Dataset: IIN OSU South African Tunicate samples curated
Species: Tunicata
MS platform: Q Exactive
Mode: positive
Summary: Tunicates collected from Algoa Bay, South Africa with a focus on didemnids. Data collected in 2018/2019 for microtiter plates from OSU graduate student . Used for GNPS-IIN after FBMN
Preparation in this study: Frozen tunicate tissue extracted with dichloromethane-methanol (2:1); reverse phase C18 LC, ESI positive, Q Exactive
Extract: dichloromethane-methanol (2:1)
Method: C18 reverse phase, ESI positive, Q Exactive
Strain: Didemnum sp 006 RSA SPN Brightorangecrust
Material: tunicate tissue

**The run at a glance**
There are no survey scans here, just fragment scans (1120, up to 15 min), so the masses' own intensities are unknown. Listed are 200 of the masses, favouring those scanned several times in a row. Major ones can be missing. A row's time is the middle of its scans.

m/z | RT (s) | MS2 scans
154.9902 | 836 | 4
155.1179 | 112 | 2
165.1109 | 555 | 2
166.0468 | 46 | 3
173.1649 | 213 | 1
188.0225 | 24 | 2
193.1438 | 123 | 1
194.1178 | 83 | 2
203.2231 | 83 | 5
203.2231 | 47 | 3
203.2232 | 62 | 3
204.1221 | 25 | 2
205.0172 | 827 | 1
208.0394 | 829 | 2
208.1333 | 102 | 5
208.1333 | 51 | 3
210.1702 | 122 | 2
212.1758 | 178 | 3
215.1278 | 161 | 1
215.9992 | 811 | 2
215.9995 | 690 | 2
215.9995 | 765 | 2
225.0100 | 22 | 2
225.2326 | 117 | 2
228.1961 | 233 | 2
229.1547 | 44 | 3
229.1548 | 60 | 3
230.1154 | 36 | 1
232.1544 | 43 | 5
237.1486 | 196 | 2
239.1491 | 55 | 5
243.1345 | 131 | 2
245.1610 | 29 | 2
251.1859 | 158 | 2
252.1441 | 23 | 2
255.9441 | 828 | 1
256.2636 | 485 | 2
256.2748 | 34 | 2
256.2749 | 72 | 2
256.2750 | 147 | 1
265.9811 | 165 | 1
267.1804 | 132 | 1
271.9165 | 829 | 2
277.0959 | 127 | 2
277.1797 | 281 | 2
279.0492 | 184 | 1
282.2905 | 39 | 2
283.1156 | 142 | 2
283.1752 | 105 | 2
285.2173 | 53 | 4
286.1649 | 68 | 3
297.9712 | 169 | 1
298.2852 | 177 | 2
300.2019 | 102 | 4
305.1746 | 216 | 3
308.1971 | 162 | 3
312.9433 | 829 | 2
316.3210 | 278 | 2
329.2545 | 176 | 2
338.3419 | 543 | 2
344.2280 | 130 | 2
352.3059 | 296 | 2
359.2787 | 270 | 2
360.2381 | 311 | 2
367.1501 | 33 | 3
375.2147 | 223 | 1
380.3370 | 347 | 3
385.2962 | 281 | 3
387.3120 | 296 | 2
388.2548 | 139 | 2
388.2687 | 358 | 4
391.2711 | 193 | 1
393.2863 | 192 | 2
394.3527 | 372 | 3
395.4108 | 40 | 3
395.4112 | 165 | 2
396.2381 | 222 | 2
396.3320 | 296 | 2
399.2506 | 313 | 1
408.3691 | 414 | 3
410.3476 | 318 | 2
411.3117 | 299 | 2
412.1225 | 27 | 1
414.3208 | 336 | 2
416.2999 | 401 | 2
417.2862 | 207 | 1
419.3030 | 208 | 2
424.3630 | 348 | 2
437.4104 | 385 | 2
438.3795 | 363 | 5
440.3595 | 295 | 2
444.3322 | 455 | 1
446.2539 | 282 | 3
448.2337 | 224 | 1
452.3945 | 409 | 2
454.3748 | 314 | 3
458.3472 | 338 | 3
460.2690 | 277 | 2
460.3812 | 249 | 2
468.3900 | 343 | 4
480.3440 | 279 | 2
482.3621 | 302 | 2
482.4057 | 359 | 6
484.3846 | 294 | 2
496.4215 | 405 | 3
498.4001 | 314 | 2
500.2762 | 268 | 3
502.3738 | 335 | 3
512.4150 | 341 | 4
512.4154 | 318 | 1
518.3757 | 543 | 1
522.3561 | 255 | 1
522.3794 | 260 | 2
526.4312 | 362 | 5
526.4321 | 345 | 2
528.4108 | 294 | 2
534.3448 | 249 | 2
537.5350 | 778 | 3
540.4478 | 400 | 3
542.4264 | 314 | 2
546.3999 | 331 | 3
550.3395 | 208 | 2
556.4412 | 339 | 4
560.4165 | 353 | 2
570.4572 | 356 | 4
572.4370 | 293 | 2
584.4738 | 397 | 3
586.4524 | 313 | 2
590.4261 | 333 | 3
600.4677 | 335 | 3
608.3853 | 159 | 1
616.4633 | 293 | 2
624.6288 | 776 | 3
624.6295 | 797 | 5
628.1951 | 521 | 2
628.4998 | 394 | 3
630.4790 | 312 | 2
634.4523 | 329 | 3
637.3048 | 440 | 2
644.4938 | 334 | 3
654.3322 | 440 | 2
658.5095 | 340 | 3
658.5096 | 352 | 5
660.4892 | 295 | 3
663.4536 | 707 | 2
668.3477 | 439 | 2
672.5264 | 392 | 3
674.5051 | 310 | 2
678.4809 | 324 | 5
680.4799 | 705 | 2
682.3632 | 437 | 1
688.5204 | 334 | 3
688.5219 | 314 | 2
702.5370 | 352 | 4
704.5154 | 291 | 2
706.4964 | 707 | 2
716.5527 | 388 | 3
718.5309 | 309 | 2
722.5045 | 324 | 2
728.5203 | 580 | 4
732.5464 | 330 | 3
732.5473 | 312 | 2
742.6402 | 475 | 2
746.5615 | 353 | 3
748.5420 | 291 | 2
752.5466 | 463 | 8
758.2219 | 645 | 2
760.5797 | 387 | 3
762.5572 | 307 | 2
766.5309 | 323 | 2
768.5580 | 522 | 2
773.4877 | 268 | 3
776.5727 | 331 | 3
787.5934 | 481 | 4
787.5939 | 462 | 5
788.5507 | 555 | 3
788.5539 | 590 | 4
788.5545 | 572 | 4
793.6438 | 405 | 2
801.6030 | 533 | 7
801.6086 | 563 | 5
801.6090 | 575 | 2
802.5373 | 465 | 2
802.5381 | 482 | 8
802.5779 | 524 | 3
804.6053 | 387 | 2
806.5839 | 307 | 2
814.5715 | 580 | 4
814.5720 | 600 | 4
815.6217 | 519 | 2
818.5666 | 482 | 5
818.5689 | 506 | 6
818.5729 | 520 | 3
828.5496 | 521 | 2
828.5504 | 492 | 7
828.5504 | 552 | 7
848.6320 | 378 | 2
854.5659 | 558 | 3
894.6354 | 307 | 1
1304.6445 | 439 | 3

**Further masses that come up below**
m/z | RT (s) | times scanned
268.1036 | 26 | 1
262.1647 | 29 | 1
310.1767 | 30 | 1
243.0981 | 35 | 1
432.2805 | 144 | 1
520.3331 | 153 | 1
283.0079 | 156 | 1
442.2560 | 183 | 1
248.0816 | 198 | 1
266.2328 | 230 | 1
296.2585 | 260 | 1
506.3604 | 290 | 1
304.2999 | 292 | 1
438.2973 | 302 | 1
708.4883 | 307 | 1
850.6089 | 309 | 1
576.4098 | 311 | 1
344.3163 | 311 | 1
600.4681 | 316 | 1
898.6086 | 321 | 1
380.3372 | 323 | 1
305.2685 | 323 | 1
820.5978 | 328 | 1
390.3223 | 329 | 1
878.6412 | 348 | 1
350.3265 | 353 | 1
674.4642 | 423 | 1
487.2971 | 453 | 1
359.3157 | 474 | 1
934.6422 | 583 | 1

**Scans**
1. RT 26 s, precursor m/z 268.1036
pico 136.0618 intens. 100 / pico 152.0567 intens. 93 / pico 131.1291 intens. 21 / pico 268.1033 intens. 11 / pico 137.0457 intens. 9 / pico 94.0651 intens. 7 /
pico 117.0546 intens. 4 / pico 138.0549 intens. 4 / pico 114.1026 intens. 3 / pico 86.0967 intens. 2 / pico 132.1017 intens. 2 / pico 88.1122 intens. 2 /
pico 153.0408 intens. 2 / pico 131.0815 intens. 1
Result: Likely Adenosine, Nc1ncnc2c1ncn2C1OC(CO)C(O)C1O or a close isomer (C10H13N5O4, [M+H]+).
Ranked candidates for C10H13N5O4 [M+H]+: Adenosine, Nc1ncnc2c1ncn2C1OC(CO)C(O)C1O (0.40); none of these (0.60)
Assigned peaks: m/z 268.1033 precursor; m/z 152.0567 C5H6N5O+ (loss of C5H8O3); m/z 137.0457 C5H5N4O+ (loss of C5H9NO3); m/z 136.0618 C5H6N5+ (loss of C5H8O4); m/z 94.0651 C6H8N+ (loss of C4H6N4O4)

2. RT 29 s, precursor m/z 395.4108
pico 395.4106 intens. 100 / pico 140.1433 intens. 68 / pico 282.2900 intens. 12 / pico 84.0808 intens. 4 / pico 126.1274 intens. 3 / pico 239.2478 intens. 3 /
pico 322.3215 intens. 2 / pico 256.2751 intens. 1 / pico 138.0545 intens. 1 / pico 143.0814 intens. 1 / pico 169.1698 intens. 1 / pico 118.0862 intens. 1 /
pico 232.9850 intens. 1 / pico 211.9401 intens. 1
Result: [M+H]+ of C24H50N4, probably HALS: 61260-55-7, CC1(C)CC(NCCCCCCNC2CC(C)(C)NC(C)(C)C2)CC(C)(C)N1.
Ranked candidates for C24H50N4 [M+H]+: HALS: 61260-55-7, CC1(C)CC(NCCCCCCNC2CC(C)(C)NC(C)(C)C2)CC(C)(C)N1 (0.74); CC1NC(C)(C)CC(NCCCCCCNC2CC(C)(C)NC(C)C2C)C1C (0.05); none of these (0.21)
Assigned peaks: m/z 395.4106 precursor; m/z 282.2900 C17H36N3+ (loss of C7H15N); m/z 140.1433 C9H18N+; m/z 126.1274 C8H16N+; m/z 84.0808 C5H10N+ tetrahydropyridinium (piperidine type)

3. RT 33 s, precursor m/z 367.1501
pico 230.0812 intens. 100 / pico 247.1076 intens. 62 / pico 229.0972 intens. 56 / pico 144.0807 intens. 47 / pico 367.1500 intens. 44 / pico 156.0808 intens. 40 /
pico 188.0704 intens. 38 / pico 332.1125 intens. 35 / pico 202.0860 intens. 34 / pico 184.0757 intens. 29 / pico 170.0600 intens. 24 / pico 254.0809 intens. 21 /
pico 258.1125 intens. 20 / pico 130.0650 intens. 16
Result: Likely 1-beta-D-Glucopyranosyl-L-tryptophan, NC(Cc1cn(C2OC(CO)C(O)C(O)C2O)c2ccccc12)C(=O)O or a close isomer (C17H22N2O7, [M+H]+).
Assigned peaks: m/z 367.1500 precursor; m/z 332.1125 C17H18NO6+ (loss of H2O + NH3); m/z 258.1125 C15H16NO3+ (loss of C2H7NO4); m/z 254.0809 C15H12NO3+; m/z 247.1076 C13H15N2O3+ (loss of C4H8O4); m/z 230.0812 C13H12NO3+ (loss of C4H11NO4); m/z 229.0972 C13H13N2O2+ (loss of C4H10O5); m/z 202.0860 C12H12NO2+ (loss of C5H11NO5); m/z 188.0704 C11H10NO2+ (loss of C6H13NO5); m/z 184.0757 C12H10NO+ (loss of C5H13NO6); m/z 170.0600 C11H8NO+ (loss of C6H15NO6); m/z 156.0808 C11H10N+; m/z 144.0807 C10H10N+; m/z 130.0650 C9H8N+

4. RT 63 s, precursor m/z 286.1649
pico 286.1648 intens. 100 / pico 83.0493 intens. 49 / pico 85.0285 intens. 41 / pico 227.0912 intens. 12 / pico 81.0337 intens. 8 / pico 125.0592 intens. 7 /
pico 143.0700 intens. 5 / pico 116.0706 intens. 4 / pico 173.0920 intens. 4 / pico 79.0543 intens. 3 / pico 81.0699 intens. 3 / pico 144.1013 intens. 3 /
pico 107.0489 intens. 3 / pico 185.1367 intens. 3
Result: Fragments are those of a acylcarnitine. Mass fits CAR 7:2;O, C14H23NO5, as [M+H]+. Only the carbons, unsaturation and extra oxygens of the chain are known.
Assigned peaks: m/z 286.1648 precursor; m/z 227.0912 C11H15O5+ (loss of C3H9N); m/z 144.1013 C7H14NO2+ (loss of C7H10O3); m/z 143.0700 C7H11O3+ (loss of C7H13NO2); m/z 125.0592 C7H9O2+ (loss of C7H15NO3); m/z 116.0706 C5H10NO2+ (loss of C9H14O3); m/z 107.0489 C7H7O+ (loss of C7H17NO4); m/z 85.0285 C4H5O2+; m/z 83.0493 C5H7O+; m/z 81.0699 C6H9+; m/z 81.0337 C5H5O+; m/z 79.0543 C6H7+

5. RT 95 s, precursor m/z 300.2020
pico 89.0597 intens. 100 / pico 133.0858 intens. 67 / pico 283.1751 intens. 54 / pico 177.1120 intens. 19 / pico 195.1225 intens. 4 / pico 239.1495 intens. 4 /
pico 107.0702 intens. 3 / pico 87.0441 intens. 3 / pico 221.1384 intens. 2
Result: Hexaethylene glycol, OCCOCCOCCOCCOCCOCCO; C12H26O7, [M+NH4]+. No standard was run.
Ranked candidates for C12H26O7 [M+NH4]+: Hexaethylene glycol, OCCOCCOCCOCCOCCOCCO (0.95); none of these (0.05)
Assigned peaks: m/z 283.1751 C12H27O7+ (loss of NH3); m/z 195.1225 C8H19O5+ (loss of C4H11NO2); m/z 133.0858 C6H13O3+; m/z 89.0597 C4H9O2+

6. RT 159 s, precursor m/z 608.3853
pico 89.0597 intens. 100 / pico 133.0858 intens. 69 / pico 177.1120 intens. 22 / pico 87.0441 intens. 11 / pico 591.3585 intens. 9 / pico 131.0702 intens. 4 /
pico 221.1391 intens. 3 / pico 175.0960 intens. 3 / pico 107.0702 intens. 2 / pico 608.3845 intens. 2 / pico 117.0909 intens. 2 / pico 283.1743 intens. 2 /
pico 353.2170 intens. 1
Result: [M+NH4]+ of C26H54O14. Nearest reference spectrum HO-PEG13-OH, C(COCCO)OCCOCCOCCOCCOCCOCCOCCOCCOCCOCCOCCO; the fit is partial, so an isomer is as likely.
Assigned peaks: m/z 608.3845 precursor; m/z 221.1391 C10H21O5+; m/z 177.1120 C8H17O4+; m/z 133.0858 C6H13O3+; m/z 117.0909 C6H13O2+; m/z 89.0597 C4H9O2+; m/z 87.0441 C4H7O2+

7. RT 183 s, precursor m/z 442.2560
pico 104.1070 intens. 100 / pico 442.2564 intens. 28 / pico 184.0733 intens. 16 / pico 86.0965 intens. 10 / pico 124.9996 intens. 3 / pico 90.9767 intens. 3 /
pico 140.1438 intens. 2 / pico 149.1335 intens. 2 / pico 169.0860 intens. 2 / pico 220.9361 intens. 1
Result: A weak lead: LPC 11:0;O, C19H40NO8P, [M+H]+.
Assigned peaks: m/z 442.2564 precursor; m/z 184.0733 C5H15NO4P+; m/z 104.1070 C5H14NO+; m/z 86.0965 C5H12N+

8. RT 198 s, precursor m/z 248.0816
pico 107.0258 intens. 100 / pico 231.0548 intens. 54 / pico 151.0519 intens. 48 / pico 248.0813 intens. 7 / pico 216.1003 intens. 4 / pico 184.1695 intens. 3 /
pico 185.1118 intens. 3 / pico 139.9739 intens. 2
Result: [M+NH4]+ of C8H16Cl2O3, probably 1-(2-chloroethoxy)-2-[2-(2-chloroethoxy)ethoxy]ethane, ClCCOCCOCCOCCCl.
Ranked candidates for C8H16Cl2O3 [M+NH4]+: 1-(2-chloroethoxy)-2-[2-(2-chloroethoxy)ethoxy]ethane, ClCCOCCOCCOCCCl (0.77); none of these (0.23)
Assigned peaks: m/z 248.0813 precursor; m/z 231.0548 C8H17Cl2O3+ (loss of NH3); m/z 151.0519 C6H12ClO2+; m/z 107.0258 C4H8ClO+

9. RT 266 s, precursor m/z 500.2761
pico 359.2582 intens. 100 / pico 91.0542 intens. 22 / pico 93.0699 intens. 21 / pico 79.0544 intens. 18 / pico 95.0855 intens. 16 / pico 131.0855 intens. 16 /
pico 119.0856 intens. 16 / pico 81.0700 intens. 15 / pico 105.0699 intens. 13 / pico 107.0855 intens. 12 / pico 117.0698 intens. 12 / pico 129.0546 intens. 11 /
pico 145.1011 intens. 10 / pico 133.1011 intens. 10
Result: Fragments are those of a lysophosphatidylethanolamine. Mass fits LPE 20:5, C25H42NO7P, as [M+H]+.
Assigned peaks: m/z 359.2582 C23H35O3+ (loss of C2H8NO4P); m/z 145.1011 C11H13+; m/z 133.1011 C10H13+; m/z 131.0855 C10H11+; m/z 129.0546 C6H9O3+; m/z 119.0856 C9H11+; m/z 117.0698 C9H9+; m/z 107.0855 C8H11+; m/z 105.0699 C8H9+; m/z 95.0855 C7H11+; m/z 93.0699 C7H9+; m/z 91.0542 C7H7+; m/z 81.0700 C6H9+; m/z 79.0544 C6H7+

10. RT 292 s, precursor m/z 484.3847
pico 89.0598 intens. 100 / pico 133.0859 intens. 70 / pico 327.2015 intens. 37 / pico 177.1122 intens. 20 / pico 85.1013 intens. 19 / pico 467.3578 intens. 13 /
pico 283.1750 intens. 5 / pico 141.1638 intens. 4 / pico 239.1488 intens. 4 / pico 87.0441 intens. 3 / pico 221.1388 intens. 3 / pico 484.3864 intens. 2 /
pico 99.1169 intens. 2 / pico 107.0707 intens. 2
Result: [M+NH4]+ of C24H50O8; a weak lead is CCCCCCCCCCOCCOCCOCCOCCOCCOCCOCCO or something close to it.
Assigned peaks: m/z 484.3864 precursor; m/z 467.3578 C24H51O8+ (loss of NH3); m/z 327.2015 C14H31O8+ (loss of C10H23N); m/z 283.1750 C12H27O7+; m/z 177.1122 C8H17O4+; m/z 141.1638 C10H21+; m/z 133.0859 C6H13O3+; m/z 89.0598 C4H9O2+; m/z 85.1013 C6H13+

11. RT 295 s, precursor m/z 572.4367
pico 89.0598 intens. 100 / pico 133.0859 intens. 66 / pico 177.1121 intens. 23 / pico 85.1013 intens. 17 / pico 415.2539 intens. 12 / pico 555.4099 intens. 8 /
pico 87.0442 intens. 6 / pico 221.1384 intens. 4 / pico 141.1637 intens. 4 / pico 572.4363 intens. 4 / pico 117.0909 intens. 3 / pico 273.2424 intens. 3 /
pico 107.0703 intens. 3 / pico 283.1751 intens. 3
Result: [M+NH4]+ of C28H58O10; a weak lead is CCCCCCCCCCOCCOCCOCCOCCOCCOCCOCCOCCOCCO or something close to it.
Assigned peaks: m/z 572.4363 precursor; m/z 555.4099 C28H59O10+ (loss of NH3); m/z 415.2539 C18H39O10+ (loss of C10H23N); m/z 221.1384 C10H21O5+; m/z 177.1121 C8H17O4+; m/z 141.1637 C10H21+; m/z 133.0859 C6H13O3+; m/z 89.0598 C4H9O2+; m/z 87.0442 C4H7O2+; m/z 85.1013 C6H13+

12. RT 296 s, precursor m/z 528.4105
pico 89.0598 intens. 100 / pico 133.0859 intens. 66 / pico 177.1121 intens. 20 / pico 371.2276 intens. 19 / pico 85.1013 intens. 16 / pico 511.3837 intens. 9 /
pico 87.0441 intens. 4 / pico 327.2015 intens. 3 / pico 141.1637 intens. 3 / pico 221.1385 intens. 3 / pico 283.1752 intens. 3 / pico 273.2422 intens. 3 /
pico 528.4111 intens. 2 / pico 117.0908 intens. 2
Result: [M+NH4]+ of C26H54O9; a weak lead is CCCCCCCCCCOCCOCCOCCOCCOCCOCCOCCOCCO or something close to it.
Assigned peaks: m/z 528.4111 precursor; m/z 511.3837 C26H55O9+ (loss of NH3); m/z 371.2276 C16H35O9+ (loss of C10H23N); m/z 177.1121 C8H17O4+; m/z 133.0859 C6H13O3+; m/z 89.0598 C4H9O2+; m/z 87.0441 C4H7O2+; m/z 85.1013 C6H13+

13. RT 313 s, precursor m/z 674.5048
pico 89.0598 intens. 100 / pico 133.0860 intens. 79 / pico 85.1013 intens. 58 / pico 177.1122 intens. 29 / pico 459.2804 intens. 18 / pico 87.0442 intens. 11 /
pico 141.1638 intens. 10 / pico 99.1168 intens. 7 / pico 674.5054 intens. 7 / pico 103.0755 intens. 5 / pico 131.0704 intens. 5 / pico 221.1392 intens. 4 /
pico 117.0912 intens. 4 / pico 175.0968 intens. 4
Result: [M+NH4]+ of C33H68O12; a weak lead is CCCCCCCCCCCOCCOCCOCCOCCOCCOCCOCCOCCOCCOCCOCCO or something close to it.
Assigned peaks: m/z 674.5054 precursor; m/z 459.2804 C20H43O11+; m/z 221.1392 C10H21O5+; m/z 177.1122 C8H17O4+; m/z 141.1638 C10H21+; m/z 133.0860 C6H13O3+; m/z 131.0704 C6H11O3+; m/z 103.0755 C5H11O2+; m/z 99.1168 C7H15+; m/z 89.0598 C4H9O2+; m/z 87.0442 C4H7O2+; m/z 85.1013 C6H13+

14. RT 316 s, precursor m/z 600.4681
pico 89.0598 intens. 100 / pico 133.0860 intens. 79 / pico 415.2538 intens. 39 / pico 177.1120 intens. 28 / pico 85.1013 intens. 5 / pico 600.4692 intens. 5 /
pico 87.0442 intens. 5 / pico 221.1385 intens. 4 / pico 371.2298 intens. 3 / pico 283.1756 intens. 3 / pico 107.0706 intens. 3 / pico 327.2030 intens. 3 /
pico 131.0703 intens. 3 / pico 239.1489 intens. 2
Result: Likely Polidocanol, CCCCCCCCCCCCOCCOCCOCCOCCOCCOCCOCCOCCOCCO or a close isomer (C30H62O10, [M+NH4]+).
Assigned peaks: m/z 600.4692 precursor; m/z 415.2538 C18H39O10+ (loss of C12H27N); m/z 221.1385 C10H21O5+; m/z 177.1120 C8H17O4+; m/z 133.0860 C6H13O3+; m/z 89.0598 C4H9O2+; m/z 87.0442 C4H7O2+; m/z 85.1013 C6H13+

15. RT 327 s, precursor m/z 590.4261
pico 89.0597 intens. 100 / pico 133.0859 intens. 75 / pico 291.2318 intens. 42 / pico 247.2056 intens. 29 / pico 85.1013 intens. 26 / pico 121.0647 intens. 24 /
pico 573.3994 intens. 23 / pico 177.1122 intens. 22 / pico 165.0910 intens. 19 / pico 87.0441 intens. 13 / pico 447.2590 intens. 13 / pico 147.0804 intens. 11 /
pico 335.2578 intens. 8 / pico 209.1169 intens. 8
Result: [M+NH4]+ of C31H56O9; a weak lead is CCCCCCCCCc1ccc(OCCOCCOCCOCCOCCOCCOCCOCCO)cc1 or something close to it.
Ranked candidates for C31H56O9 [M+NH4]+: CCCCCCCCCc1ccc(OCCOCCOCCOCCOCCOCCOCCOCCO)cc1 (0.30); CCCCCCC(C)(C)c1ccc(OCCOCCOCCOCCOCCOCCOCCOCCO)cc1 (0.20); none of these (0.50)
Assigned peaks: m/z 573.3994 C31H57O9+ (loss of NH3); m/z 447.2590 C22H39O9+ (loss of C9H21N); m/z 291.2318 C19H31O2+; m/z 247.2056 C17H27O+; m/z 209.1169 C12H17O3+; m/z 165.0910 C10H13O2+; m/z 147.0804 C10H11O+; m/z 121.0647 C8H9O+; m/z 87.0441 C4H7O2+; m/z 85.1013 C6H13+

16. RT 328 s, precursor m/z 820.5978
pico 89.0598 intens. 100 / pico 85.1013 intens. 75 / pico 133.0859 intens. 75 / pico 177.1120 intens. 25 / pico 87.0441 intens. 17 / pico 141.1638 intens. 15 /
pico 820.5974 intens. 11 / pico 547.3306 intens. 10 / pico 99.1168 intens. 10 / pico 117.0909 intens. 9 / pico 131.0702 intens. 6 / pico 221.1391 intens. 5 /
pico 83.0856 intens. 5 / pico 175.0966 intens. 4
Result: [M+NH4]+ of C40H82O15; a weak lead is CCCCCCCCCCCCOCCOCCOCCOCCOCCOCCOCCOCCOCCOCCOCCOCCOCCOCCO or something close to it.
Assigned peaks: m/z 820.5974 precursor; m/z 547.3306 C24H51O13+; m/z 221.1391 C10H21O5+; m/z 177.1120 C8H17O4+; m/z 175.0966 C8H15O4+; m/z 141.1638 C10H21+; m/z 133.0859 C6H13O3+; m/z 131.0702 C6H11O3+; m/z 117.0909 C6H13O2+; m/z 99.1168 C7H15+; m/z 89.0598 C4H9O2+; m/z 87.0441 C4H7O2+; m/z 85.1013 C6H13+; m/z 83.0856 C6H11+

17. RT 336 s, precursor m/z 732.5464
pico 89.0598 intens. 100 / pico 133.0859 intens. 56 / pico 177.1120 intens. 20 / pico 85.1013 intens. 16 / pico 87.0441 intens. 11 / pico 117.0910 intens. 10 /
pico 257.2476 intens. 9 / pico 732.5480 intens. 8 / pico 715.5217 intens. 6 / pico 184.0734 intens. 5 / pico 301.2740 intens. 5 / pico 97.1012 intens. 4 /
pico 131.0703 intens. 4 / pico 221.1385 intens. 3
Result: [M+NH4]+ of C36H74O13; a weak lead is CCCCCCCCCCCCOCCOCCOCCOCCOCCOCCOCCOCCOCCOCCOCCOCCO or something close to it. Class: Organooxygen compounds.
Assigned peaks: m/z 732.5480 precursor; m/z 715.5217 C36H75O13+ (loss of NH3); m/z 301.2740 C18H37O3+; m/z 257.2476 C16H33O2+; m/z 177.1120 C8H17O4+; m/z 133.0859 C6H13O3+; m/z 117.0910 C6H13O2+; m/z 97.1012 C7H13+; m/z 89.0598 C4H9O2+; m/z 87.0441 C4H7O2+; m/z 85.1013 C6H13+

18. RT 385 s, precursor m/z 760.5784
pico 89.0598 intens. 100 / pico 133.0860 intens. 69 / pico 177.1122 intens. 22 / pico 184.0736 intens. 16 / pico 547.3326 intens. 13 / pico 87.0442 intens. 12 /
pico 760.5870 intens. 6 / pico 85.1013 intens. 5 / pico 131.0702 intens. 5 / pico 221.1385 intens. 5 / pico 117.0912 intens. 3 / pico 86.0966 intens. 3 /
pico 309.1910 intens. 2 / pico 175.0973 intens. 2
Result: [M+NH4]+ of C38H78O13; a weak lead is CCCCCCCCCCCCCCOCCOCCOCCOCCOCCOCCOCCOCCOCCOCCOCCOCCO or something close to it.
Assigned peaks: m/z 760.5870 precursor; m/z 547.3326 C24H51O13+; m/z 221.1385 C10H21O5+; m/z 177.1122 C8H17O4+; m/z 133.0860 C6H13O3+; m/z 131.0702 C6H11O3+; m/z 89.0598 C4H9O2+; m/z 87.0442 C4H7O2+; m/z 85.1013 C6H13+

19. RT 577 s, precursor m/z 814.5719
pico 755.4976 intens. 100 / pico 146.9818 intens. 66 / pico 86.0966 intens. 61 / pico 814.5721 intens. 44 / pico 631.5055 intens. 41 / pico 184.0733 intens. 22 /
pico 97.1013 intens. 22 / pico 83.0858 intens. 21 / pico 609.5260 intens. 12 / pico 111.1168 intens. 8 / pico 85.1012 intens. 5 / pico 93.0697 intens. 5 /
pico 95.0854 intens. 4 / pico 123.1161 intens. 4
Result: Probably PC O-38:6, C46H82NO7P, as [M+Na]+.
Assigned peaks: m/z 814.5721 precursor; m/z 755.4976 C43H73NaO7P+ (loss of C3H9N); m/z 609.5260 C41H69O3+; m/z 146.9818 C2H5NaO4P+; m/z 111.1168 C8H15+; m/z 97.1013 C7H13+; m/z 95.0854 C7H11+; m/z 93.0697 C7H9+; m/z 86.0966 C5H12N+; m/z 85.1012 C6H13+; m/z 83.0858 C6H11+

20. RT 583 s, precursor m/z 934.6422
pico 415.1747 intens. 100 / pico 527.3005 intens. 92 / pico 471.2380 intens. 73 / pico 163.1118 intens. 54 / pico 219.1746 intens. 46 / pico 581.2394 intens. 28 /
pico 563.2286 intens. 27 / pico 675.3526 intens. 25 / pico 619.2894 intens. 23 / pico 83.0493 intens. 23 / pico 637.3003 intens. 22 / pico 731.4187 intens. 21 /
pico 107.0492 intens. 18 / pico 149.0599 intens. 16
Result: [M+NH4]+ of C56H84O10, probably CC(C)(C)c1cc(CCC(=O)OCC(CO)(COC(=O)CCc2cc(C(C)(C)C)c(O)c(C(C)(C)C)c2)COC(=O)CCc2cc(C(C)(C)C)c(O)c(C(C)(C)C)c2)cc(C(C)(C)C)c1O.
Ranked candidates for C56H84O10 [M+NH4]+: CC(C)(C)c1cc(CCC(=O)OCC(CO)(COC(=O)CCc2cc(C(C)(C)C)c(O)c(C(C)(C)C)c2)COC(=O)CCc2cc(C(C)(C)C)c(O)c(C(C)(C)C)c2)cc(C(C)(C)C)c1O (0.75); none of these (0.25)
Assigned peaks: m/z 637.3003 C36H45O10+; m/z 581.2394 C32H37O10+; m/z 527.3005 C31H43O7+; m/z 471.2380 C27H35O7+; m/z 415.1747 C23H27O7+; m/z 219.1746 C15H23O+; m/z 163.1118 C11H15O+; m/z 149.0599 C9H9O2+; m/z 107.0492 C7H7O+ hydroxybenzyl; m/z 83.0493 C5H7O+

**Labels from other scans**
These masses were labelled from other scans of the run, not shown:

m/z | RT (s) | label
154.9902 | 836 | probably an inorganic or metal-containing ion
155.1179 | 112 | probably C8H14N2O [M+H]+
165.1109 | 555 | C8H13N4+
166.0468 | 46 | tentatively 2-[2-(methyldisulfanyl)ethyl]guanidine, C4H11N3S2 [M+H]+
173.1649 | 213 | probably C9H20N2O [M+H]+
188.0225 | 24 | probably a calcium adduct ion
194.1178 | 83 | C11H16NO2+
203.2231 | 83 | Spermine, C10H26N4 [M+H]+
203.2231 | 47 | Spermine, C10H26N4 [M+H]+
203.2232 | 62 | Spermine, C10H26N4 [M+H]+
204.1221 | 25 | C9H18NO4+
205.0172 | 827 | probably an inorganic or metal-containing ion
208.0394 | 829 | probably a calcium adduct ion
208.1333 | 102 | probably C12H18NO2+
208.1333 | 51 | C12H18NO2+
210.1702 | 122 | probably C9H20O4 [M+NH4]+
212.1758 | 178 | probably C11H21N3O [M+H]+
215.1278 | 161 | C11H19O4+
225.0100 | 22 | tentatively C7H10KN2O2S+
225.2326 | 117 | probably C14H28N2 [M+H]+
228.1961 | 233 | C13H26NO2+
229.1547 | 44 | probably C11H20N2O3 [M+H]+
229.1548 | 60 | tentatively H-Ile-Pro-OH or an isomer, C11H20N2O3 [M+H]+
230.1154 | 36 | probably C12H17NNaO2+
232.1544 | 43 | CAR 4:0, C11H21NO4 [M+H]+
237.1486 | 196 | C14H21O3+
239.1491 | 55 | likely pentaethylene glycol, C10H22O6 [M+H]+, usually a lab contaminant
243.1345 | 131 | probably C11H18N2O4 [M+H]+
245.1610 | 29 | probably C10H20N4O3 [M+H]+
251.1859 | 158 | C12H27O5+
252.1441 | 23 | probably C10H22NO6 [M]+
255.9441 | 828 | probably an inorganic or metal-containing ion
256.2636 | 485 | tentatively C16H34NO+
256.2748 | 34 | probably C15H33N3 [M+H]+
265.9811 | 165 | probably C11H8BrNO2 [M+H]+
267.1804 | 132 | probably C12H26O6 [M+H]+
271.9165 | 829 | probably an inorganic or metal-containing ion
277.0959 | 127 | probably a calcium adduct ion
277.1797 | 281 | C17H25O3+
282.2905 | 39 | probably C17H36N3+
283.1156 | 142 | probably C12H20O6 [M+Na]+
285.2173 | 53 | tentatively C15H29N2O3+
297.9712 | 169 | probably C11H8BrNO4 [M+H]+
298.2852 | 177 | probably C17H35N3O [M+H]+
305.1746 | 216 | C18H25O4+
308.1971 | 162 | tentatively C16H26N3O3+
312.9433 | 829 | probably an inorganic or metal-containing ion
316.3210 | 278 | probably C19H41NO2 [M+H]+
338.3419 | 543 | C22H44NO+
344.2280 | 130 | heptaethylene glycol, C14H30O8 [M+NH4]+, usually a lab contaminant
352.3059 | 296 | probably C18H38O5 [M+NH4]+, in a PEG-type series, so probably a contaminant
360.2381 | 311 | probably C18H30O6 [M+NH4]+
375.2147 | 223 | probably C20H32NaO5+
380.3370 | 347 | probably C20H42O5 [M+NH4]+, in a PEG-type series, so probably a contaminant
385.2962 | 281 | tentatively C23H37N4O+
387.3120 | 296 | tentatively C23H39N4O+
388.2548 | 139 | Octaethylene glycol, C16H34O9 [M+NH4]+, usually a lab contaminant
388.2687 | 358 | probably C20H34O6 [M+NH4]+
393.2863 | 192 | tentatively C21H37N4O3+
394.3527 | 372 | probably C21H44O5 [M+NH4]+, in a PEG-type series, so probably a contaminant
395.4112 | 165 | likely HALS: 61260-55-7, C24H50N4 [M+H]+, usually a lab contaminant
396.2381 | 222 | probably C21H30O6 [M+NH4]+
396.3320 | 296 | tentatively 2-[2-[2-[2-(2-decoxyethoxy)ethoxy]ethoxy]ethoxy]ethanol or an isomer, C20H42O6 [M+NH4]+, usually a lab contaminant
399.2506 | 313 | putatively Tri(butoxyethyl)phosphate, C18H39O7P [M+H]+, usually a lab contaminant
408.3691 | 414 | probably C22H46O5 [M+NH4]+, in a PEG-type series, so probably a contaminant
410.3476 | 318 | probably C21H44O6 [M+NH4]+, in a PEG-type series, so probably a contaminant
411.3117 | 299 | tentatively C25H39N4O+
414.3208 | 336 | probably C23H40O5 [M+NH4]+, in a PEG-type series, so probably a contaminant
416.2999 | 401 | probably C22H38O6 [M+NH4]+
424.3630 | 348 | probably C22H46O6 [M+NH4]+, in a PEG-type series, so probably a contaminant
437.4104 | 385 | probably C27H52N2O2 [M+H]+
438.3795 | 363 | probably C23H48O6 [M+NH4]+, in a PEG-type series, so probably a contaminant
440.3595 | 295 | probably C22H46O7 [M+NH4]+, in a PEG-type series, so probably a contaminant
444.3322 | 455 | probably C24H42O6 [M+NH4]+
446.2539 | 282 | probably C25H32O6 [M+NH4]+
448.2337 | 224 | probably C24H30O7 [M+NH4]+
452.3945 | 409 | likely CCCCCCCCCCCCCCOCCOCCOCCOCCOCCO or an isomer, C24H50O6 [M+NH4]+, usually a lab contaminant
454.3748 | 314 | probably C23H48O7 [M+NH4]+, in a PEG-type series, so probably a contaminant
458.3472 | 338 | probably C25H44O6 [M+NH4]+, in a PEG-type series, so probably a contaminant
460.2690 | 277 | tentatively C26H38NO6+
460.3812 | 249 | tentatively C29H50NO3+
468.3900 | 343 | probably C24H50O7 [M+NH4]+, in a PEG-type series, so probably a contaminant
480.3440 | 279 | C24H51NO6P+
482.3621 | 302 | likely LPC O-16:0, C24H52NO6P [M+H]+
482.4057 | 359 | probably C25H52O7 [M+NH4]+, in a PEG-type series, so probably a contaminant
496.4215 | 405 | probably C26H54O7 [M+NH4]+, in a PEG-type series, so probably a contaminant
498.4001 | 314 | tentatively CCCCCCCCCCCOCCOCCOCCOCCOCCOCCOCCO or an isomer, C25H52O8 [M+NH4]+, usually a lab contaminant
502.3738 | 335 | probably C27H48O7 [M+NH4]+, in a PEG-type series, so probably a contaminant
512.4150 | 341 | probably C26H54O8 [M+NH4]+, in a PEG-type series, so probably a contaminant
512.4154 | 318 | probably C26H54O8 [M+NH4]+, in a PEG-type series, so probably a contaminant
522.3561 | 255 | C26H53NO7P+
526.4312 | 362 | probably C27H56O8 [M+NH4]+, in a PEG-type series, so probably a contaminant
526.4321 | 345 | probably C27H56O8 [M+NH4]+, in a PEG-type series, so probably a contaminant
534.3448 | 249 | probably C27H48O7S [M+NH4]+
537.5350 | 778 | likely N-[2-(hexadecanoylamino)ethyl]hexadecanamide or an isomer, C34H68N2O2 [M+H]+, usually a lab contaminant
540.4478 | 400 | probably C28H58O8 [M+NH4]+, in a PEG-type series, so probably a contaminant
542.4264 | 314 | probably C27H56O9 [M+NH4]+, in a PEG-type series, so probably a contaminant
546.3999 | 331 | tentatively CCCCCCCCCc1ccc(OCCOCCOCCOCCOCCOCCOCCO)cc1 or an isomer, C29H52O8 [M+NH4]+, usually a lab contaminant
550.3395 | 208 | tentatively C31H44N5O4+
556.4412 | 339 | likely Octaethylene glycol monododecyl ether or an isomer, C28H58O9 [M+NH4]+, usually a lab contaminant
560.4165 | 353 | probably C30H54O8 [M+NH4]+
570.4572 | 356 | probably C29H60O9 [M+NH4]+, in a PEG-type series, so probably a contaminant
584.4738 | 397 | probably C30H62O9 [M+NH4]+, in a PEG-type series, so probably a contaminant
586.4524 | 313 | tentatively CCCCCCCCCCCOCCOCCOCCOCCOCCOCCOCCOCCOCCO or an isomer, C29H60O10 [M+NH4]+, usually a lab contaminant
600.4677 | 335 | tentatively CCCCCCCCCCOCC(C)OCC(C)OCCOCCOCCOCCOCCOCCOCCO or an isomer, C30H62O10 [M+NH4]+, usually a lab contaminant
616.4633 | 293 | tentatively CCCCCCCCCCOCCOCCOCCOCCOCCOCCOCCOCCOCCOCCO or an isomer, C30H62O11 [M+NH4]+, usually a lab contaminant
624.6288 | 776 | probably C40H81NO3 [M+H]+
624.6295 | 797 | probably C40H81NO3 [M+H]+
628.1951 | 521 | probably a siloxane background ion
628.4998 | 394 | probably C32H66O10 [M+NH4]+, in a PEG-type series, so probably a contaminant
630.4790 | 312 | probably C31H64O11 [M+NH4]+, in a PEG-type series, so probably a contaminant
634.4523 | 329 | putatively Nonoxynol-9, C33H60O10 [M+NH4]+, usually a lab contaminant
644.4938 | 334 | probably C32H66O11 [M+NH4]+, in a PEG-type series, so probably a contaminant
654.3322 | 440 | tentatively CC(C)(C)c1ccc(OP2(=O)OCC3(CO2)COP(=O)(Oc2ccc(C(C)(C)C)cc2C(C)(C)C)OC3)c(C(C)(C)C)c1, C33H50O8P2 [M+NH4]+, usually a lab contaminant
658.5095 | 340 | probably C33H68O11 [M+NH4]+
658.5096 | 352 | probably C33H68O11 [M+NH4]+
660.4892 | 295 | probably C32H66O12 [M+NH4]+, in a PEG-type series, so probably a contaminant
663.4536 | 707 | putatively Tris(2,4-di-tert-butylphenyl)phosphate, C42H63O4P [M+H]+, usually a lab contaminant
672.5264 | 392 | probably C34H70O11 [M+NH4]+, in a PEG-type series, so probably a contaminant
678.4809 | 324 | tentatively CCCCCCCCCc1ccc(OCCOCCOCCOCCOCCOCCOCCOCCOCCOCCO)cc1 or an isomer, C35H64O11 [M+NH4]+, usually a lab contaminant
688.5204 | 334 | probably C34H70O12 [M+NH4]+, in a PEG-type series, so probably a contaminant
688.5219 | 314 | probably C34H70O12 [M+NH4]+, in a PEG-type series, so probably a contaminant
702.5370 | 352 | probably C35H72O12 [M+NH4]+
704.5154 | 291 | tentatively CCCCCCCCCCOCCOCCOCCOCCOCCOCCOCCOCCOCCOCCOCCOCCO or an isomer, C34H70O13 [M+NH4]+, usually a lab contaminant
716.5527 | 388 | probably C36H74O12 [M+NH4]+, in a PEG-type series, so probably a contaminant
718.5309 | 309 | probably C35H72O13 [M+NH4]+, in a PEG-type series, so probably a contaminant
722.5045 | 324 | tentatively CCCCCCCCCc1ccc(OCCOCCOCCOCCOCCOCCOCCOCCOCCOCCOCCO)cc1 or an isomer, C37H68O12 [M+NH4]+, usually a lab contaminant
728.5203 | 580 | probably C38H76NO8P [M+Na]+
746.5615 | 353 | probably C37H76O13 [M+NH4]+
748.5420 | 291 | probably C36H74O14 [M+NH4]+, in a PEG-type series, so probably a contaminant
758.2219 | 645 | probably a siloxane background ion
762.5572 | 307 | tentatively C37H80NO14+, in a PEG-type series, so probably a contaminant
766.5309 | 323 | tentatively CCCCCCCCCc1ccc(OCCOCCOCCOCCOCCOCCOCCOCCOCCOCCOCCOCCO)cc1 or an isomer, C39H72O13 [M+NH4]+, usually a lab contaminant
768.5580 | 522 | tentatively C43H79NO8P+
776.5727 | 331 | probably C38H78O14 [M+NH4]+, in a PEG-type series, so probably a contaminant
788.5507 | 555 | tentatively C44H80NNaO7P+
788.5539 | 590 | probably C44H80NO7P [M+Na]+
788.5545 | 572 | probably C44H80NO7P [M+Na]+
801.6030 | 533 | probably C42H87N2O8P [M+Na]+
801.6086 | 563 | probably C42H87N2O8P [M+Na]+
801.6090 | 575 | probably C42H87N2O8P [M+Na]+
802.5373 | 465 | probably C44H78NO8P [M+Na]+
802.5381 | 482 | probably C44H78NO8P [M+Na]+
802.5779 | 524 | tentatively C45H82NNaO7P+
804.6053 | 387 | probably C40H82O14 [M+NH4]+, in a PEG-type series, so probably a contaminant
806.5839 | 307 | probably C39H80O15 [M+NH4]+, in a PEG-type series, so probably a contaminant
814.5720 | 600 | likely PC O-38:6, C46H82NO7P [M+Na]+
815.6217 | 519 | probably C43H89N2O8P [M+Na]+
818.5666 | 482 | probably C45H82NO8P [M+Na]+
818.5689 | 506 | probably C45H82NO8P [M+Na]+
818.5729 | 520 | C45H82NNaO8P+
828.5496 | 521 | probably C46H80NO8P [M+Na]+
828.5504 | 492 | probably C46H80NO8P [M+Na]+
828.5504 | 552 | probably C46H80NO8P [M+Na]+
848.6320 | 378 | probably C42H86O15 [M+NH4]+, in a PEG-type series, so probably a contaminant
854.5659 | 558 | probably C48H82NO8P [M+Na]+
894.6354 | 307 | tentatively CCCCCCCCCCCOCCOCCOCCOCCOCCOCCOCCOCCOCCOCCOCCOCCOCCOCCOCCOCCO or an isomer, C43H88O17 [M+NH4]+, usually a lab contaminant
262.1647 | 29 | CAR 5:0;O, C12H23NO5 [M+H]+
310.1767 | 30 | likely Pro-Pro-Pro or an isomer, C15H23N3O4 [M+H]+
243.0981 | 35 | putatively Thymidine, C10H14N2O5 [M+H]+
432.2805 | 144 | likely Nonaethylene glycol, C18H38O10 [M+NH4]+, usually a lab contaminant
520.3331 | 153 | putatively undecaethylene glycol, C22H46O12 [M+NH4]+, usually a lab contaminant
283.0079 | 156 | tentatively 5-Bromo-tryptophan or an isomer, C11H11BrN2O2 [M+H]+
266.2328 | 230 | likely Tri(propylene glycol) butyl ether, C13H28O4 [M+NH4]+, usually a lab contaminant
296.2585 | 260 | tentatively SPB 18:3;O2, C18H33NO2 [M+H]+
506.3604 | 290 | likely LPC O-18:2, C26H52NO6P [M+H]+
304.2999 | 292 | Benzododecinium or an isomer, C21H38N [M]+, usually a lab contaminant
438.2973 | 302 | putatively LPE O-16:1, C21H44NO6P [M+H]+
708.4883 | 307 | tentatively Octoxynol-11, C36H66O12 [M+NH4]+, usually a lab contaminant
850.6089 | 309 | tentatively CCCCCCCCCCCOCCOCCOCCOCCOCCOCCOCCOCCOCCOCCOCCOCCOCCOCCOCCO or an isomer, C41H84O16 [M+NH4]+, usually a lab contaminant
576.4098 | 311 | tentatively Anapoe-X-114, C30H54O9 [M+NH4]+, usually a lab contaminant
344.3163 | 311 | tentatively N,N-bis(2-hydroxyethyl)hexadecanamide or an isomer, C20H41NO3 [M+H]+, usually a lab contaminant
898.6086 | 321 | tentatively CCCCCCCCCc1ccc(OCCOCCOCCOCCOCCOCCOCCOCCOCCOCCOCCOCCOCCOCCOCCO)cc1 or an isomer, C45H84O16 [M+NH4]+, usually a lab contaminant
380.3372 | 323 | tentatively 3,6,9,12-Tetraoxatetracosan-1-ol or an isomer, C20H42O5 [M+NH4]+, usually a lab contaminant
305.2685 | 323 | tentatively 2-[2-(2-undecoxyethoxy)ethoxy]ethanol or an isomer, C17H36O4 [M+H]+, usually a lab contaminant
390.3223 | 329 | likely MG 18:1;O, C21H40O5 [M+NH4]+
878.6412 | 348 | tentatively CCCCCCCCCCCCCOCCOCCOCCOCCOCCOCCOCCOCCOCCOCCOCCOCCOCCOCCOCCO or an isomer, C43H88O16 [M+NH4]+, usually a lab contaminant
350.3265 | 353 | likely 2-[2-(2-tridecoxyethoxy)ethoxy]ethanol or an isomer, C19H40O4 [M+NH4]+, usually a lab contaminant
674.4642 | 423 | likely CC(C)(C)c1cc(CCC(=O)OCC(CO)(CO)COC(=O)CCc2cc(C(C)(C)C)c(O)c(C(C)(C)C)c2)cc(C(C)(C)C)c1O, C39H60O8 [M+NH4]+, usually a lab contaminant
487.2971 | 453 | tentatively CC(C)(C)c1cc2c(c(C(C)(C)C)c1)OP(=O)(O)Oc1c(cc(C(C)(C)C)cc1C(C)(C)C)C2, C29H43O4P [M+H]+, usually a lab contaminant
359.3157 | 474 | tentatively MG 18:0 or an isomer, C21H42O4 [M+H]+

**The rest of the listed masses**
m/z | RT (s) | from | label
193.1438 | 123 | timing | probably [M+H]+ of the molecule that gives 210.1702 (C9H20O4)
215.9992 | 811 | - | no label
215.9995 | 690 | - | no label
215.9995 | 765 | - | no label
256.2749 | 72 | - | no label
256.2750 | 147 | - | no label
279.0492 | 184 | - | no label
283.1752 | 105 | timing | probably [M+H]+ of the molecule that gives 300.2019 (Hexaethylene glycol), usually a lab contaminant
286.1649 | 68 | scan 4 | CAR 7:2;O, C14H23NO5 [M+H]+
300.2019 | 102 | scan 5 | Hexaethylene glycol, C12H26O7 [M+NH4]+, usually a lab contaminant
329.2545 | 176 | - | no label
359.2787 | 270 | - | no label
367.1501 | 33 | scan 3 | likely 1-beta-D-Glucopyranosyl-L-tryptophan or an isomer, C17H22N2O7 [M+H]+
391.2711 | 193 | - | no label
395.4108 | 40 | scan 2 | likely HALS: 61260-55-7, C24H50N4 [M+H]+, usually a lab contaminant
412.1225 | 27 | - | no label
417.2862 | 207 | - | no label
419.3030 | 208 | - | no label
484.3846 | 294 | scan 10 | tentatively CCCCCCCCCCOCCOCCOCCOCCOCCOCCOCCO or an isomer, C24H50O8 [M+NH4]+, usually a lab contaminant
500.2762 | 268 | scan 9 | LPE 20:5, C25H42NO7P [M+H]+
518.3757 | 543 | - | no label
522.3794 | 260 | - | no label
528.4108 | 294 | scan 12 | tentatively CCCCCCCCCCOCCOCCOCCOCCOCCOCCOCCOCCO or an isomer, C26H54O9 [M+NH4]+, usually a lab contaminant
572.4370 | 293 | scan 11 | tentatively CCCCCCCCCCOCCOCCOCCOCCOCCOCCOCCOCCOCCO or an isomer, C28H58O10 [M+NH4]+, usually a lab contaminant
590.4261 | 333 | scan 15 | tentatively CCCCCCCCCc1ccc(OCCOCCOCCOCCOCCOCCOCCOCCO)cc1 or an isomer, C31H56O9 [M+NH4]+, usually a lab contaminant
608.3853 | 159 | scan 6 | tentatively HO-PEG13-OH or an isomer, C26H54O14 [M+NH4]+, usually a lab contaminant
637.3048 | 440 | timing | probably [M+H]+ of the molecule that gives 654.3322 (C33H50O8P2), usually a lab contaminant
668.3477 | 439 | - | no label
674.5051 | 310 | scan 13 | tentatively CCCCCCCCCCCOCCOCCOCCOCCOCCOCCOCCOCCOCCOCCOCCO or an isomer, C33H68O12 [M+NH4]+, usually a lab contaminant
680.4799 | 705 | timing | probably [M+NH4]+ of the molecule that gives 663.4536 (putatively Tris(2,4-di-tert-butylphenyl)phosphate), usually a lab contaminant
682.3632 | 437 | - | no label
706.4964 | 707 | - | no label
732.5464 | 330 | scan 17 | tentatively CCCCCCCCCCCCOCCOCCOCCOCCOCCOCCOCCOCCOCCOCCOCCOCCO or an isomer, C36H74O13 [M+NH4]+, usually a lab contaminant
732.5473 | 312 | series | likely a PEG-type polymer or detergent, in a series with steps of C2H4O
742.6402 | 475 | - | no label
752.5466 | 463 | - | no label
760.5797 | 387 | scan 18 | tentatively CCCCCCCCCCCCCCOCCOCCOCCOCCOCCOCCOCCOCCOCCOCCOCCOCCO or an isomer, C38H78O13 [M+NH4]+, usually a lab contaminant
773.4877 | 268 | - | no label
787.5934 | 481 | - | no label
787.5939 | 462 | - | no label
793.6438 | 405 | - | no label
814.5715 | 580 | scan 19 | likely PC O-38:6, C46H82NO7P [M+Na]+
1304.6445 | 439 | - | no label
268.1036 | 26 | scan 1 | likely Adenosine or an isomer, C10H13N5O4 [M+H]+
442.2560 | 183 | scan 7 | tentatively LPC 11:0;O, C19H40NO8P [M+H]+
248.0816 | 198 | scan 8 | likely 1-(2-chloroethoxy)-2-[2-(2-chloroethoxy)ethoxy]ethane, C8H16Cl2O3 [M+NH4]+
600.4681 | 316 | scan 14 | likely Polidocanol or an isomer, C30H62O10 [M+NH4]+, usually a lab contaminant
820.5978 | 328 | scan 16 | tentatively CCCCCCCCCCCCOCCOCCOCCOCCOCCOCCOCCOCCOCCOCCOCCOCCOCCOCCO or an isomer, C40H82O15 [M+NH4]+, usually a lab contaminant
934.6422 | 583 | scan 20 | likely CC(C)(C)c1cc(CCC(=O)OCC(CO)(COC(=O)CCc2cc(C(C)(C)C)c(O)c(C(C)(C)C)c2)COC(=O)CCc2cc(C(C)(C)C)c(O)c(C(C)(C)C)c2)cc(C(C)(C)C)c1O, C56H84O10 [M+NH4]+, usually a lab contaminant

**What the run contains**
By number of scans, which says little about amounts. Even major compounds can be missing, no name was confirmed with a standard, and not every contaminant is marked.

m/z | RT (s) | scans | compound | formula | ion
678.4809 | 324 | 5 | tentatively CCCCCCCCCc1ccc(OCCOCCOCCOCCOCCOCCOCCOCCOCCOCCO)cc1 or an isomer, usually a lab contaminant | C35H64O11 | [M+NH4]+
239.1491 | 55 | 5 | likely pentaethylene glycol, usually a lab contaminant | C10H22O6 | [M+H]+
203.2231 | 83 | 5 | Spermine | C10H26N4 | [M+H]+
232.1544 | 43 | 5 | CAR 4:0 | C11H21NO4 | [M+H]+
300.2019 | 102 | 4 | Hexaethylene glycol, usually a lab contaminant | C12H26O7 | [M+NH4]+
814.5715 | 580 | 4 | likely PC O-38:6 | C46H82NO7P | [M+Na]+
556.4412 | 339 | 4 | likely Octaethylene glycol monododecyl ether or an isomer, usually a lab contaminant | C28H58O9 | [M+NH4]+
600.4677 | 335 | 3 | tentatively CCCCCCCCCCOCC(C)OCC(C)OCCOCCOCCOCCOCCOCCOCCO or an isomer, usually a lab contaminant | C30H62O10 | [M+NH4]+
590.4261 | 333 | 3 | tentatively CCCCCCCCCc1ccc(OCCOCCOCCOCCOCCOCCOCCOCCO)cc1 or an isomer, usually a lab contaminant | C31H56O9 | [M+NH4]+
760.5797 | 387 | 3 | tentatively CCCCCCCCCCCCCCOCCOCCOCCOCCOCCOCCOCCOCCOCCOCCOCCOCCO or an isomer, usually a lab contaminant | C38H78O13 | [M+NH4]+
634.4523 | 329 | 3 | putatively Nonoxynol-9, usually a lab contaminant | C33H60O10 | [M+NH4]+
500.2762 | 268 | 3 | LPE 20:5 | C25H42NO7P | [M+H]+
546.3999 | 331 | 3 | tentatively CCCCCCCCCc1ccc(OCCOCCOCCOCCOCCOCCOCCO)cc1 or an isomer, usually a lab contaminant | C29H52O8 | [M+NH4]+
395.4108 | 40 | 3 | likely HALS: 61260-55-7, usually a lab contaminant | C24H50N4 | [M+H]+
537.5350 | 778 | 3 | likely N-[2-(hexadecanoylamino)ethyl]hexadecanamide or an isomer, usually a lab contaminant | C34H68N2O2 | [M+H]+
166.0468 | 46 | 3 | tentatively 2-[2-(methyldisulfanyl)ethyl]guanidine | C4H11N3S2 | [M+H]+
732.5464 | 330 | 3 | tentatively CCCCCCCCCCCCOCCOCCOCCOCCOCCOCCOCCOCCOCCOCCOCCOCCO or an isomer, usually a lab contaminant | C36H74O13 | [M+NH4]+
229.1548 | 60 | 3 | tentatively H-Ile-Pro-OH or an isomer | C11H20N2O3 | [M+H]+
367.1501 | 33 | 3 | likely 1-beta-D-Glucopyranosyl-L-tryptophan or an isomer | C17H22N2O7 | [M+H]+
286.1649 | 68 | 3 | CAR 7:2;O | C14H23NO5 | [M+H]+
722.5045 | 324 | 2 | tentatively CCCCCCCCCc1ccc(OCCOCCOCCOCCOCCOCCOCCOCCOCCOCCOCCO)cc1 or an isomer, usually a lab contaminant | C37H68O12 | [M+NH4]+
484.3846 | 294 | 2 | tentatively CCCCCCCCCCOCCOCCOCCOCCOCCOCCOCCO or an isomer, usually a lab contaminant | C24H50O8 | [M+NH4]+
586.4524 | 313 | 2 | tentatively CCCCCCCCCCCOCCOCCOCCOCCOCCOCCOCCOCCOCCO or an isomer, usually a lab contaminant | C29H60O10 | [M+NH4]+
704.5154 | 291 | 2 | tentatively CCCCCCCCCCOCCOCCOCCOCCOCCOCCOCCOCCOCCOCCOCCOCCO or an isomer, usually a lab contaminant | C34H70O13 | [M+NH4]+
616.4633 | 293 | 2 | tentatively CCCCCCCCCCOCCOCCOCCOCCOCCOCCOCCOCCOCCOCCO or an isomer, usually a lab contaminant | C30H62O11 | [M+NH4]+
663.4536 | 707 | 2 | putatively Tris(2,4-di-tert-butylphenyl)phosphate, usually a lab contaminant | C42H63O4P | [M+H]+
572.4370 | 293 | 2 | tentatively CCCCCCCCCCOCCOCCOCCOCCOCCOCCOCCOCCOCCO or an isomer, usually a lab contaminant | C28H58O10 | [M+NH4]+
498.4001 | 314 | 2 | tentatively CCCCCCCCCCCOCCOCCOCCOCCOCCOCCOCCO or an isomer, usually a lab contaminant | C25H52O8 | [M+NH4]+
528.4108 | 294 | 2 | tentatively CCCCCCCCCCOCCOCCOCCOCCOCCOCCOCCOCCO or an isomer, usually a lab contaminant | C26H54O9 | [M+NH4]+
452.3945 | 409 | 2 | likely CCCCCCCCCCCCCCOCCOCCOCCOCCOCCO or an isomer, usually a lab contaminant | C24H50O6 | [M+NH4]+
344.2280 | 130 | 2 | heptaethylene glycol, usually a lab contaminant | C14H30O8 | [M+NH4]+
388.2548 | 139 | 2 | Octaethylene glycol, usually a lab contaminant | C16H34O9 | [M+NH4]+
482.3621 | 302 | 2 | likely LPC O-16:0 | C24H52NO6P | [M+H]+
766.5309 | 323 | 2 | tentatively CCCCCCCCCc1ccc(OCCOCCOCCOCCOCCOCCOCCOCCOCCOCCOCCOCCO)cc1 or an isomer, usually a lab contaminant | C39H72O13 | [M+NH4]+
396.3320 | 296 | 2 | tentatively 2-[2-[2-[2-(2-decoxyethoxy)ethoxy]ethoxy]ethoxy]ethanol or an isomer, usually a lab contaminant | C20H42O6 | [M+NH4]+
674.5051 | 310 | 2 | tentatively CCCCCCCCCCCOCCOCCOCCOCCOCCOCCOCCOCCOCCOCCOCCO or an isomer, usually a lab contaminant | C33H68O12 | [M+NH4]+
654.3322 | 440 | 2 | tentatively CC(C)(C)c1ccc(OP2(=O)OCC3(CO2)COP(=O)(Oc2ccc(C(C)(C)C)cc2C(C)(C)C)OC3)c(C(C)(C)C)c1, usually a lab contaminant | C33H50O8P2 | [M+NH4]+
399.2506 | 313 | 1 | putatively Tri(butoxyethyl)phosphate, usually a lab contaminant | C18H39O7P | [M+H]+
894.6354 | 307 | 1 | tentatively CCCCCCCCCCCOCCOCCOCCOCCOCCOCCOCCOCCOCCOCCOCCOCCOCCOCCOCCOCCO or an isomer, usually a lab contaminant | C43H88O17 | [M+NH4]+
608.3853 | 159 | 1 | tentatively HO-PEG13-OH or an isomer, usually a lab contaminant | C26H54O14 | [M+NH4]+
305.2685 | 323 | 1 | tentatively 2-[2-(2-undecoxyethoxy)ethoxy]ethanol or an isomer, usually a lab contaminant | C17H36O4 | [M+H]+
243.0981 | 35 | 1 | putatively Thymidine | C10H14N2O5 | [M+H]+
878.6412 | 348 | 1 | tentatively CCCCCCCCCCCCCOCCOCCOCCOCCOCCOCCOCCOCCOCCOCCOCCOCCOCCOCCOCCO or an isomer, usually a lab contaminant | C43H88O16 | [M+NH4]+
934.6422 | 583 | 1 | likely CC(C)(C)c1cc(CCC(=O)OCC(CO)(COC(=O)CCc2cc(C(C)(C)C)c(O)c(C(C)(C)C)c2)COC(=O)CCc2cc(C(C)(C)C)c(O)c(C(C)(C)C)c2)cc(C(C)(C)C)c1O, usually a lab contaminant | C56H84O10 | [M+NH4]+
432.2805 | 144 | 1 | likely Nonaethylene glycol, usually a lab contaminant | C18H38O10 | [M+NH4]+
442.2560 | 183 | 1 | tentatively LPC 11:0;O | C19H40NO8P | [M+H]+
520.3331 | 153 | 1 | putatively undecaethylene glycol, usually a lab contaminant | C22H46O12 | [M+NH4]+
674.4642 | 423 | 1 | likely CC(C)(C)c1cc(CCC(=O)OCC(CO)(CO)COC(=O)CCc2cc(C(C)(C)C)c(O)c(C(C)(C)C)c2)cc(C(C)(C)C)c1O, usually a lab contaminant | C39H60O8 | [M+NH4]+
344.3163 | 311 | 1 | tentatively N,N-bis(2-hydroxyethyl)hexadecanamide or an isomer, usually a lab contaminant | C20H41NO3 | [M+H]+
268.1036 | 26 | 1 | likely Adenosine or an isomer | C10H13N5O4 | [M+H]+
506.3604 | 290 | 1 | likely LPC O-18:2 | C26H52NO6P | [M+H]+
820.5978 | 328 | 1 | tentatively CCCCCCCCCCCCOCCOCCOCCOCCOCCOCCOCCOCCOCCOCCOCCOCCOCCOCCO or an isomer, usually a lab contaminant | C40H82O15 | [M+NH4]+
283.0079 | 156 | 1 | tentatively 5-Bromo-tryptophan or an isomer | C11H11BrN2O2 | [M+H]+
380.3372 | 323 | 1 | tentatively 3,6,9,12-Tetraoxatetracosan-1-ol or an isomer, usually a lab contaminant | C20H42O5 | [M+NH4]+
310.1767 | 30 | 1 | likely Pro-Pro-Pro or an isomer | C15H23N3O4 | [M+H]+
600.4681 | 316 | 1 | likely Polidocanol or an isomer, usually a lab contaminant | C30H62O10 | [M+NH4]+
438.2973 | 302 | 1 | putatively LPE O-16:1 | C21H44NO6P | [M+H]+
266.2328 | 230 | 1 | likely Tri(propylene glycol) butyl ether, usually a lab contaminant | C13H28O4 | [M+NH4]+
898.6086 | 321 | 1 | tentatively CCCCCCCCCc1ccc(OCCOCCOCCOCCOCCOCCOCCOCCOCCOCCOCCOCCOCCOCCOCCO)cc1 or an isomer, usually a lab contaminant | C45H84O16 | [M+NH4]+
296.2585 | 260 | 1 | tentatively SPB 18:3;O2 | C18H33NO2 | [M+H]+
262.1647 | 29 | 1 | CAR 5:0;O | C12H23NO5 | [M+H]+
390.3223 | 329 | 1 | likely MG 18:1;O | C21H40O5 | [M+NH4]+
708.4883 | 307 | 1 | tentatively Octoxynol-11, usually a lab contaminant | C36H66O12 | [M+NH4]+
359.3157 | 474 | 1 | tentatively MG 18:0 or an isomer | C21H42O4 | [M+H]+
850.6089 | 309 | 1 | tentatively CCCCCCCCCCCOCCOCCOCCOCCOCCOCCOCCOCCOCCOCCOCCOCCOCCOCCOCCO or an isomer, usually a lab contaminant | C41H84O16 | [M+NH4]+
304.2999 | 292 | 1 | Benzododecinium or an isomer, usually a lab contaminant | C21H38N | [M]+
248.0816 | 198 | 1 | likely 1-(2-chloroethoxy)-2-[2-(2-chloroethoxy)ethoxy]ethane | C8H16Cl2O3 | [M+NH4]+
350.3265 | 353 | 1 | likely 2-[2-(2-tridecoxyethoxy)ethoxy]ethanol or an isomer, usually a lab contaminant | C19H40O4 | [M+NH4]+
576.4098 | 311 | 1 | tentatively Anapoe-X-114, usually a lab contaminant | C30H54O9 | [M+NH4]+
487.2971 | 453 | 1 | tentatively CC(C)(C)c1cc2c(c(C(C)(C)C)c1)OP(=O)(O)Oc1c(cc(C(C)(C)C)cc1C(C)(C)C)C2, usually a lab contaminant | C29H43O4P | [M+H]+